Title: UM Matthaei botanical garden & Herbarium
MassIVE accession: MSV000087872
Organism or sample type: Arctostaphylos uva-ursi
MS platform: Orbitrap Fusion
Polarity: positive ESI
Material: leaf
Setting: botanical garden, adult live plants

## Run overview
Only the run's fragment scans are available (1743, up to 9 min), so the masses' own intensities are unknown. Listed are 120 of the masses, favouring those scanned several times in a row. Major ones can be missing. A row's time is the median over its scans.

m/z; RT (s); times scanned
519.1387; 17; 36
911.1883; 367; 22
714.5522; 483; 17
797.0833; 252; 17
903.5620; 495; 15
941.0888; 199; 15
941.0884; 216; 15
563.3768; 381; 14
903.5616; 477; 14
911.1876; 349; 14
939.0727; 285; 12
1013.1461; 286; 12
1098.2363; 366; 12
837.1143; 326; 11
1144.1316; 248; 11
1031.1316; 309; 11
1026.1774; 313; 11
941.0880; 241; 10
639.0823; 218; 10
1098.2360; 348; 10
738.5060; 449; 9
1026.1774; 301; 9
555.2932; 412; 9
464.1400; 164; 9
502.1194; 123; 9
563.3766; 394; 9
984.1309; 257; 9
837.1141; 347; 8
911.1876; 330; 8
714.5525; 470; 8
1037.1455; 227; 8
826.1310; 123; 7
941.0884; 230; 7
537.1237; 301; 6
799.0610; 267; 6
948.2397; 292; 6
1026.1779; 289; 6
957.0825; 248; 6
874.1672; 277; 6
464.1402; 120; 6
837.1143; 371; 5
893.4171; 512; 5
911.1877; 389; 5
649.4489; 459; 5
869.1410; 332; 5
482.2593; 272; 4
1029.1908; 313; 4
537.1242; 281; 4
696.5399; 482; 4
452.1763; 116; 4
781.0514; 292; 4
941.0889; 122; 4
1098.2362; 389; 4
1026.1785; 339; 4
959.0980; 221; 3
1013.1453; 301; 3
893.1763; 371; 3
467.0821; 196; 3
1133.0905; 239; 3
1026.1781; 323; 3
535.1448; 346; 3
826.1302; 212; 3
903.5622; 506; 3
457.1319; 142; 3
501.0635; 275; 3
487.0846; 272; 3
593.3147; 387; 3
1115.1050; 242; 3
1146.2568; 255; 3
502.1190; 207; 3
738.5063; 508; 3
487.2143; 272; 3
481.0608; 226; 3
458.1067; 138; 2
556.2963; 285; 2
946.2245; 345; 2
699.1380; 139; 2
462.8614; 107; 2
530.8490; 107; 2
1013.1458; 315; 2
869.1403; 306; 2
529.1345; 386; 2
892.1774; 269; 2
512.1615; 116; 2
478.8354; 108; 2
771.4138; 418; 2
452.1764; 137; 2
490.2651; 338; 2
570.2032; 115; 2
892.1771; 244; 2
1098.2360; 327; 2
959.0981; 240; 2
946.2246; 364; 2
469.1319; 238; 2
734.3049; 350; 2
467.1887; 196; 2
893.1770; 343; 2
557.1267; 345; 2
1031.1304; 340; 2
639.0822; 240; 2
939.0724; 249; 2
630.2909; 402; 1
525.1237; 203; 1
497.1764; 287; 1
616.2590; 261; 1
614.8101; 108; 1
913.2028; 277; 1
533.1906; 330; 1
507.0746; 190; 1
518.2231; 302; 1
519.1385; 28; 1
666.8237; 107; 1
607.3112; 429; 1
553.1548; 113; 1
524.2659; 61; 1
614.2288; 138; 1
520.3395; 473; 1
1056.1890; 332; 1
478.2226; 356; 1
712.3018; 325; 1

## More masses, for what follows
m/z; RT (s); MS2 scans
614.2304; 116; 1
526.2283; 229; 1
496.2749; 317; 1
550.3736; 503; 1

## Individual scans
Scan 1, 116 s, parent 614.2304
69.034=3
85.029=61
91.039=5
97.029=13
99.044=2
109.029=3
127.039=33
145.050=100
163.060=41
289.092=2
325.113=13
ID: Fragments: 163.060 C6H11O5+, 145.050 C6H9O4+, 97.029 C5H5O2+, 85.029 C4H5O2+. [M+NH4]+ of C24H36O17; a weak lead is OCC1OC(OC2C(CO)OC(OC3C(CO)OC(Oc4ccc(O)cc4)C(O)C3O)C(O)C2O)C(O)C(O)C1O or something close to it.
Ranked candidates for C24H36O17 [M+NH4]+:
  OCC1OC(OC2C(CO)OC(OC3C(CO)OC(Oc4ccc(O)cc4)C(O)C3O)C(O)C2O)C(O)C(O)C1O 10%
  OCC1OC(OCC2OC(OCC3OC(Oc4ccc(O)cc4)C(O)C(O)C3O)C(O)C(O)C2O)C(O)C(O)C1O 3%
  other 87%

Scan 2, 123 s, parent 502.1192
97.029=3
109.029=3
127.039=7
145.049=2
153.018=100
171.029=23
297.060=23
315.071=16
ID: Fragment formulas: 297.060 C13H13O8+, 171.029 C7H7O5+, 153.018 C7H5O4+. Level 2: [3,4,5-trihydroxy-6-(3,4,5-trihydroxybenzoyl)oxyoxan-2-yl]methyl 3,4,5-trihydroxybenzoate | C20H20O14 | [M+NH4]+ | OC1C(COC(=O)c2cc(O)c(O)c(O)c2)OC(OC(=O)c2cc(O)c(O)c(O)c2)C(O)C1O A positional isomer or stereoisomer could give the same spectrum. Compound class: Tannins.

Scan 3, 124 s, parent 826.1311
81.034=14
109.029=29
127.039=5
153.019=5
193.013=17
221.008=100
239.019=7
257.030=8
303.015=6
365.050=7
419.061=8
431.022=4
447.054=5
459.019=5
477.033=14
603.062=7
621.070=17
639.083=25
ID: C33H32NO24+; most likely C33H28O24 as [M+NH4]+. No structure assigned. Class: Tannins.

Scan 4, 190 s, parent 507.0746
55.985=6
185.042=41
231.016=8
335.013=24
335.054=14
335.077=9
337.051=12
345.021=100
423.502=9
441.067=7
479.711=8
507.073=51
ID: Fragments: 441.067 C18H17O13+, 345.021 C14H10NaO9+, 335.077 C16H15O8+, 185.042 C6H10NaO5+. [M+Na]+ of C20H20O14; a weak lead is O=C(Oc1cc(C(=O)OC2OC(CO)C(O)C(O)C2O)cc(O)c1O)c1cc(O)c(O)c(O)c1 or something close to it. Class: Tannins.

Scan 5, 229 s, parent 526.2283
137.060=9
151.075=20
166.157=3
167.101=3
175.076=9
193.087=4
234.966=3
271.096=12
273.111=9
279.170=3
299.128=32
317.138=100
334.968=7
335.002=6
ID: Fragment formulas: 317.138 C18H21O5+, 299.128 C18H19O4+, 151.075 C9H11O2+. [M+NH4]+ of C25H32O11; a weak lead is 4,7'-Epoxy-3'-methoxy-4',5,9,9'-lignanetetrol 9'-glucoside, COc1cc(C2Oc3c(O)cc(CCCO)cc3C2COC2OC(CO)C(O)C(O)C2O)ccc1O or something close to it. Class: 2-arylbenzofuran flavonoids.
Ranked candidates for C25H32O11 [M+NH4]+:
  4,7'-Epoxy-3'-methoxy-4',5,9,9'-lignanetetrol 9'-glucoside, COc1cc(C2Oc3c(O)cc(CCCO)cc3C2COC2OC(CO)C(O)C(O)C2O)ccc1O 28%
  Massonianoside D, COc1cc(C2Oc3c(O)cc(CCCO)cc3C2CO)ccc1OC1OC(CO)C(O)C(O)C1O 4%
  other 68%

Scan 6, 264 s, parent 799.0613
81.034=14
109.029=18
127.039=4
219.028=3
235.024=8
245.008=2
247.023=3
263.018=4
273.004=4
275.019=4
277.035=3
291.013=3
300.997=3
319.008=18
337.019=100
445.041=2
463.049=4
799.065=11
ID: Peaks explained: 337.019 C14H9O10+, 109.029 C6H5O2+. C34H23O23+; most likely C34H22O23 as [M+H]+. No structure assigned. Class: Tannins.

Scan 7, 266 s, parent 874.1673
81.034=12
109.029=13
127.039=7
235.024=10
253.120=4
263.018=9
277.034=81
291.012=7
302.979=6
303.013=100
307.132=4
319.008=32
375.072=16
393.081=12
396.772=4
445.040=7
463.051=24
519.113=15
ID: Peaks explained: 463.051 C20H15O13+, 375.072 C18H15O9+, 277.034 C13H9O7+. C38H36NO23+; most likely C38H32O23 as [M+NH4]+. No structure assigned. Class: Tannins.

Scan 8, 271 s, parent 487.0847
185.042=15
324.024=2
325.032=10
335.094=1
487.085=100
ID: Fragment formulas: 325.032 C15H10NaO7+, 185.042 C6H10NaO5+. [M+Na]+ of C21H20O12; a weak lead is Hyperoside, O=c1c(OC2OC(CO)C(O)C(O)C2O)c(-c2ccc(O)c(O)c2)oc2cc(O)cc(O)c12 or something close to it. Class: Flavonoids.

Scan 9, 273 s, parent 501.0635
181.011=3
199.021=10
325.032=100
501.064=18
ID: Assigned product ions: 325.032 C15H10NaO7+, 199.021 C6H8NaO6+. [M+Na]+ of C21H18O13; probably Quercetin-3-O-glucuronide, O=C(O)C1OC(Oc2c(-c3ccc(O)c(O)c3)oc3cc(O)cc(O)c3c2=O)C(O)C(O)C1O or a near isomer. Class: Flavonoids.

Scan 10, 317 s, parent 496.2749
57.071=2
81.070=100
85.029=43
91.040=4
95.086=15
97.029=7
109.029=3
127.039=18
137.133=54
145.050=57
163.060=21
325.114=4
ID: Peaks explained: 163.060 C6H11O5+, 145.050 C6H9O4+, 137.133 C10H17+, 95.086 C7H11+, 85.029 C4H5O2+, 81.070 C6H9+. [M+NH4]+ of C22H38O11; a weak lead is Jasminoside N, CC(C)=CCCC(C)=CCOC1OC(COC2OC(CO)C(O)C(O)C2O)C(O)C(O)C1O or something close to it. Class: Prenol lipids.
Ranked candidates for C22H38O11 [M+NH4]+:
  Jasminoside N, CC(C)=CCCC(C)=CCOC1OC(COC2OC(CO)C(O)C(O)C2O)C(O)C(O)C1O 12%
  C=CC(C)(CCC=C(C)C)OC1OC(CO)C(OC2OC(CO)C(O)C(O)C2O)C(O)C1O 9%
  CC(C)=CCCC(C)=CCOC1OC(CO)C(OC2OC(CO)C(O)C(O)C2O)C(O)C1O 6%
  C=CC(C)(CCC=C(C)C)OC1OC(COC2OC(CO)C(O)C(O)C2O)C(O)C(O)C1O (in silico) 3%
  other 70%

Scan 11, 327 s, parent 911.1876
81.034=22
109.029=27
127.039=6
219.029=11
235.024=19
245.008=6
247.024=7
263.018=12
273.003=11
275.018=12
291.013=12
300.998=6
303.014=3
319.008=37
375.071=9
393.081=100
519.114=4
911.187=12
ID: C42H39O23+; most likely C42H38O23 as [M+H]+. No structure assigned. Class: Flavonoids. A better scan would help confirm this.
Ranked candidates for C42H38O23 [M+H]+:
  CC1OC(OCC2OC(Oc3c(-c4ccc(O)c(O)c4)oc4c(C56OC5(c5ccc(O)c(O)c5)Oc5cc(O)cc(O)c5C6=O)c(O)cc(O)c4c3=O)C(O)C(O)C2O)C(O)C(O)C1O (in silico) 13%
  other 87%

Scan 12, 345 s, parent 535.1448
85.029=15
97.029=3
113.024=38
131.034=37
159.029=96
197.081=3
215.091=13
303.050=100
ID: Fragment formulas: 303.050 C15H11O7+, 215.091 C10H15O5+, 159.029 C6H7O5+, 131.034 C5H7O4+, 113.024 C5H5O3+, 85.029 C4H5O2+. [M+H]+ of C25H26O13; a weak lead is Parthenosin, CCCCOC(=O)C1OC(Oc2c(-c3ccc(O)c(O)c3)oc3cc(O)cc(O)c3c2=O)C(O)C(O)C1O or something close to it. Class: Flavonoids.

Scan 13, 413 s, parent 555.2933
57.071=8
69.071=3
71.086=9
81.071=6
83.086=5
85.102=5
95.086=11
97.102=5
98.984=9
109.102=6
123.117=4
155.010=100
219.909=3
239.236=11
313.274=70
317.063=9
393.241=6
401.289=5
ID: Fragment formulas: 313.274 C19H37O3+, 155.010 C3H8O5P+, 95.086 C7H11+. Tentatively the lipid LPI 16:0 (C25H49O12P, [M+H-H2O]+).

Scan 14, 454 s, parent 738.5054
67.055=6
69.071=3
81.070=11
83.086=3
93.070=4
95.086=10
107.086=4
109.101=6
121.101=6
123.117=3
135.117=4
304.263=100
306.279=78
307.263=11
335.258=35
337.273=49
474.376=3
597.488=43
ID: Assigned product ions: 306.279 C20H36NO+, 304.263 C20H34NO+. phosphatidylethanolamine; PE 36:5; C41H72NO8P; [M+H]+.

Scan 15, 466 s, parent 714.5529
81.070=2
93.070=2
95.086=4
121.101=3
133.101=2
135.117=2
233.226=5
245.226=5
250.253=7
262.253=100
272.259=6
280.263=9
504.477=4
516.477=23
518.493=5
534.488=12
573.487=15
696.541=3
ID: Assigned product ions: 573.487 C37H65O4+, 534.488 C34H64NO3+, 516.477 C34H62NO2+, 262.253 C18H32N+. Tentatively the lipid HexCer 34:2;O3 (C40H75NO9, [M+H]+).

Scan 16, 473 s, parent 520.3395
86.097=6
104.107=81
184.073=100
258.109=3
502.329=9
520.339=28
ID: Fragment formulas: 502.329 C26H49NO6P+, 184.073 C5H15NO4P+, 104.107 C5H14NO+, 86.097 C5H12N+. [M+H]+ of LPC 18:2, C26H50NO7P (rule-based lipid annotation). Double-bond position and branching are not determined.

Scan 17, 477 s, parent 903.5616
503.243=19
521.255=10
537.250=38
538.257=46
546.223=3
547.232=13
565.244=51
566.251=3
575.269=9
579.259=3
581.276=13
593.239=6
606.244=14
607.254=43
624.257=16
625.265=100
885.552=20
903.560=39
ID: Assigned ions: 625.265 C35H37N4O7+, 565.244 C33H33N4O5+. [M+H]+ of C55H74N4O7; a weak lead is C=Cc1c(C)c2cc3nc(c4c5nc(cc6[nH]c(cc1[nH]2)c(C)c6CC)C(C)=C5C(=O)OC4(O)C(=O)OC)C(CCC(=O)OCC=C(C)CCCC(C)CCCC(C)CCCC(C)C)C3C or something close to it. Class: Tetrapyrroles and derivatives.

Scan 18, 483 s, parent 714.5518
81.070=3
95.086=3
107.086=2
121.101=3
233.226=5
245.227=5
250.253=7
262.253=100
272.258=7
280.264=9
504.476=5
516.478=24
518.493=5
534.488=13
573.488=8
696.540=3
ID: Fragments: 534.488 C34H64NO3+, 516.478 C34H62NO2+, 262.253 C18H32N+. Tentatively the lipid HexCer 34:2;O3 (C40H75NO9, [M+H]+).

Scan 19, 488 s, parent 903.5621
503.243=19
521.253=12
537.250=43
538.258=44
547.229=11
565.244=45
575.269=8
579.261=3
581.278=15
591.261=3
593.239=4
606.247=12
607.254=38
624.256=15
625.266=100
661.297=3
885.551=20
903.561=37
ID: Fragments: 625.266 C35H37N4O7+, 607.254 C35H35N4O6+, 565.244 C33H33N4O5+, 537.250 C32H33N4O4+. [M+H]+ of C55H74N4O7; a weak lead is C=Cc1c(C)c2cc3nc(c4c5nc(cc6[nH]c(cc1[nH]2)c(C)c6CC)C(C)=C5C(=O)OC4(O)C(=O)OC)C(CCC(=O)OCC=C(C)CCCC(C)CCCC(C)CCCC(C)C)C3C or something close to it. Class: Tetrapyrroles and derivatives.

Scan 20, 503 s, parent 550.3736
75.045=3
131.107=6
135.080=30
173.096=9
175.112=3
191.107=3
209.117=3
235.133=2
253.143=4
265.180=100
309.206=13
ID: Peaks explained: 309.206 C18H29O4+, 265.180 C16H25O3+, 173.096 C12H13O+, 135.080 C9H11O+, 131.107 C7H15O2+. Tentatively CCCCOCCOCC(O)COc1ccc(C(C)(C)c2ccc(OCC(O)COCCCC)cc2)cc1 (C31H48O7, [M+NH4]+). Class: Benzene and substituted derivatives.
Ranked candidates for C31H48O7 [M+NH4]+:
  CCCCOCCOCC(O)COc1ccc(C(C)(C)c2ccc(OCC(O)COCCCC)cc2)cc1 65%
  CC(C)COCCOCC(O)COc1ccc(C(C)(C)c2ccc(OCC(O)COCC(C)C)cc2)cc1 (in silico) 3%
  other 32%

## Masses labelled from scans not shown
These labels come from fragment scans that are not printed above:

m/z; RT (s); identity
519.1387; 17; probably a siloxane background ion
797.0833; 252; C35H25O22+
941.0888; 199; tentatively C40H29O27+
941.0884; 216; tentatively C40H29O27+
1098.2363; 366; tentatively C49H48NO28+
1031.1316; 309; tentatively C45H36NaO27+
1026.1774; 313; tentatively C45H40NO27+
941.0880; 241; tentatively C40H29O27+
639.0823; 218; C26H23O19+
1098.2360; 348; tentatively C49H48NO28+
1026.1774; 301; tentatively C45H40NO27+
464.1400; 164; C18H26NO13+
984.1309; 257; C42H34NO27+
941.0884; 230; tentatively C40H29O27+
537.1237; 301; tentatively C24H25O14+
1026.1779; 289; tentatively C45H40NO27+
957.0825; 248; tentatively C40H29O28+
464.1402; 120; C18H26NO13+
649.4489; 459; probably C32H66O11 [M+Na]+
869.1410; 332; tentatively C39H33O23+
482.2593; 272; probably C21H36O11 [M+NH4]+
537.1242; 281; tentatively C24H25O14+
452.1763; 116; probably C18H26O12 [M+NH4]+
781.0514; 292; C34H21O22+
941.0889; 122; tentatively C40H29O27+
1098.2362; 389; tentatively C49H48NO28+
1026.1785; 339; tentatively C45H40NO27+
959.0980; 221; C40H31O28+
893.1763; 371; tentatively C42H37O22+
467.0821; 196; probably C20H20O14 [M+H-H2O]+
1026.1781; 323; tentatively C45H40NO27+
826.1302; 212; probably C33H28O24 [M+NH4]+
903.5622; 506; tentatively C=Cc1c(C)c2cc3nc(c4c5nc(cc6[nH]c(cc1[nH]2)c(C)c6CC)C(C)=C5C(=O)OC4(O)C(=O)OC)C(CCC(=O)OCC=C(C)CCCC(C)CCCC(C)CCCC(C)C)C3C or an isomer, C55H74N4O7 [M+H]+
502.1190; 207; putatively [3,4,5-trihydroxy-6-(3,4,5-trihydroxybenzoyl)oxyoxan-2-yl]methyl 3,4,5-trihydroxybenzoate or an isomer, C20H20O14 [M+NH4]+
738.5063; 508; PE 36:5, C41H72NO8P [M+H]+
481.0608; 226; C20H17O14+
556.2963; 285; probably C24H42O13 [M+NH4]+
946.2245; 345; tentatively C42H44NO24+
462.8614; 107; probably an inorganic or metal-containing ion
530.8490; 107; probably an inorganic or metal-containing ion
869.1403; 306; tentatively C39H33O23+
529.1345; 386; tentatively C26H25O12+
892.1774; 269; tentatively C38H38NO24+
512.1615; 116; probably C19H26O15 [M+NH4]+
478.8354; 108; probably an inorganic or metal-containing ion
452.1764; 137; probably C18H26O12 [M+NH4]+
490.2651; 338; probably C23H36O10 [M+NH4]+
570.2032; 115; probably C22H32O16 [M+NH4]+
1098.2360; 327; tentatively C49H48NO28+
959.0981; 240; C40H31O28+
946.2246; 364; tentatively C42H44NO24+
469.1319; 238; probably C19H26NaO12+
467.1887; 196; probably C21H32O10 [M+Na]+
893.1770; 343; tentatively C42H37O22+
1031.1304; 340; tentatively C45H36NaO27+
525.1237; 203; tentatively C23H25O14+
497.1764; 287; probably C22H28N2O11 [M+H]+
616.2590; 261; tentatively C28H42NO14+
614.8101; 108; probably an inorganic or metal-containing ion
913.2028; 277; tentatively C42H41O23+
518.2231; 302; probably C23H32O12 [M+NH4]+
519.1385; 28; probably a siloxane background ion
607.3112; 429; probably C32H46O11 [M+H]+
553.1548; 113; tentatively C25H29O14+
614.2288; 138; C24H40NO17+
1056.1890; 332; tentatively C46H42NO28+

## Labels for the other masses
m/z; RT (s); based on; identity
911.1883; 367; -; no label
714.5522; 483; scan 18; tentatively HexCer 34:2;O3, C40H75NO9 [M+H]+
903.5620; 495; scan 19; tentatively C=Cc1c(C)c2cc3nc(c4c5nc(cc6[nH]c(cc1[nH]2)c(C)c6CC)C(C)=C5C(=O)OC4(O)C(=O)OC)C(CCC(=O)OCC=C(C)CCCC(C)CCCC(C)CCCC(C)C)C3C or an isomer, C55H74N4O7 [M+H]+
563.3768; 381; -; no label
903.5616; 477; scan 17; tentatively C=Cc1c(C)c2cc3nc(c4c5nc(cc6[nH]c(cc1[nH]2)c(C)c6CC)C(C)=C5C(=O)OC4(O)C(=O)OC)C(CCC(=O)OCC=C(C)CCCC(C)CCCC(C)CCCC(C)C)C3C or an isomer, C55H74N4O7 [M+H]+
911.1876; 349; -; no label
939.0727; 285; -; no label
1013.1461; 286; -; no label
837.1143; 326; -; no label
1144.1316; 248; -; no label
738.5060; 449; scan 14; PE 36:5, C41H72NO8P [M+H]+
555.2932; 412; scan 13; tentatively LPI 16:0, C25H49O12P [M+H-H2O]+
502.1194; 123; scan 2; putatively [3,4,5-trihydroxy-6-(3,4,5-trihydroxybenzoyl)oxyoxan-2-yl]methyl 3,4,5-trihydroxybenzoate or an isomer, C20H20O14 [M+NH4]+
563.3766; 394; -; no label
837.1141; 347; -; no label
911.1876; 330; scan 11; probably C42H38O23 [M+H]+
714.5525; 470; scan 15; tentatively HexCer 34:2;O3, C40H75NO9 [M+H]+
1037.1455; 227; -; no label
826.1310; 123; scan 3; probably C33H28O24 [M+NH4]+
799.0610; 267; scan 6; probably C34H22O23 [M+H]+
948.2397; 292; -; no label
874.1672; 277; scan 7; probably C38H32O23 [M+NH4]+
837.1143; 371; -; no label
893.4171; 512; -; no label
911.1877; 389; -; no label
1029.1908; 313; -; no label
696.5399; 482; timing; probably [M+H-H2O]+ of the molecule that gives 714.5522 (tentatively HexCer 34:2;O3)
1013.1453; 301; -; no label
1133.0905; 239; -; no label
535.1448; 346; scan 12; tentatively Parthenosin or an isomer, C25H26O13 [M+H]+
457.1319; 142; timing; probably [M+Na]+ of the molecule that gives 452.1764 (C18H26O12)
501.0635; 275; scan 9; likely Quercetin-3-O-glucuronide or an isomer, C21H18O13 [M+Na]+
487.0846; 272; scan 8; tentatively Hyperoside or an isomer, C21H20O12 [M+Na]+
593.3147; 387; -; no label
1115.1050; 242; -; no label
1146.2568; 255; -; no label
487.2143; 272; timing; probably [M+Na]+ of the molecule that gives 482.2593 (C21H36O11)
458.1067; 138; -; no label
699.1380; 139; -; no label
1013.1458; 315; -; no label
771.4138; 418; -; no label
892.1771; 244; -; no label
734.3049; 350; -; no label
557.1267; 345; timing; probably [M+Na]+ of the molecule that gives 535.1448 (tentatively Parthenosin or an isomer)
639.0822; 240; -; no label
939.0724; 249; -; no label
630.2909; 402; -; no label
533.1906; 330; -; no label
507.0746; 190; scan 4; tentatively O=C(Oc1cc(C(=O)OC2OC(CO)C(O)C(O)C2O)cc(O)c1O)c1cc(O)c(O)c(O)c1 or an isomer, C20H20O14 [M+Na]+
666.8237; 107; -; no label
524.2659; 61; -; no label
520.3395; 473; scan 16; LPC 18:2, C26H50NO7P [M+H]+
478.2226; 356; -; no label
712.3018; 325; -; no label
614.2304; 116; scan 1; tentatively OCC1OC(OC2C(CO)OC(OC3C(CO)OC(Oc4ccc(O)cc4)C(O)C3O)C(O)C2O)C(O)C(O)C1O or an isomer, C24H36O17 [M+NH4]+
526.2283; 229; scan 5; tentatively 4,7'-Epoxy-3'-methoxy-4',5,9,9'-lignanetetrol 9'-glucoside or an isomer, C25H32O11 [M+NH4]+
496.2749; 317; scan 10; tentatively Jasminoside N or an isomer, C22H38O11 [M+NH4]+
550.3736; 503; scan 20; tentatively CCCCOCCOCC(O)COc1ccc(C(C)(C)c2ccc(OCC(O)COCCCC)cc2)cc1, C31H48O7 [M+NH4]+, usually a lab contaminant

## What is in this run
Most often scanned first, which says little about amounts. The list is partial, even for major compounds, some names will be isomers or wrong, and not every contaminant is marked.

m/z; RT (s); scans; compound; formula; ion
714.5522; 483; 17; tentatively HexCer 34:2;O3; C40H75NO9; [M+H]+
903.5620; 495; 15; tentatively C=Cc1c(C)c2cc3nc(c4c5nc(cc6[nH]c(cc1[nH]2)c(C)c6CC)C(C)=C5C(=O)OC4(O)C(=O)OC)C(CCC(=O)OCC=C(C)CCCC(C)CCCC(C)CCCC(C)C)C3C or an isomer; C55H74N4O7; [M+H]+
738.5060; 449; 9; PE 36:5; C41H72NO8P; [M+H]+
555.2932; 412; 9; tentatively LPI 16:0; C25H49O12P; [M+H-H2O]+
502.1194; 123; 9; putatively [3,4,5-trihydroxy-6-(3,4,5-trihydroxybenzoyl)oxyoxan-2-yl]methyl 3,4,5-trihydroxybenzoate or an isomer; C20H20O14; [M+NH4]+
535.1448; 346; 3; tentatively Parthenosin or an isomer; C25H26O13; [M+H]+
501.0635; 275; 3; likely Quercetin-3-O-glucuronide or an isomer; C21H18O13; [M+Na]+
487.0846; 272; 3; tentatively Hyperoside or an isomer; C21H20O12; [M+Na]+
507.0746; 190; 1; tentatively O=C(Oc1cc(C(=O)OC2OC(CO)C(O)C(O)C2O)cc(O)c1O)c1cc(O)c(O)c(O)c1 or an isomer; C20H20O14; [M+Na]+
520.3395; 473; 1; LPC 18:2; C26H50NO7P; [M+H]+
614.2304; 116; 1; tentatively OCC1OC(OC2C(CO)OC(OC3C(CO)OC(Oc4ccc(O)cc4)C(O)C3O)C(O)C2O)C(O)C(O)C1O or an isomer; C24H36O17; [M+NH4]+
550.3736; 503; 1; tentatively CCCCOCCOCC(O)COc1ccc(C(C)(C)c2ccc(OCC(O)COCCCC)cc2)cc1, usually a lab contaminant; C31H48O7; [M+NH4]+
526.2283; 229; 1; tentatively 4,7'-Epoxy-3'-methoxy-4',5,9,9'-lignanetetrol 9'-glucoside or an isomer; C25H32O11; [M+NH4]+
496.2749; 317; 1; tentatively Jasminoside N or an isomer; C22H38O11; [M+NH4]+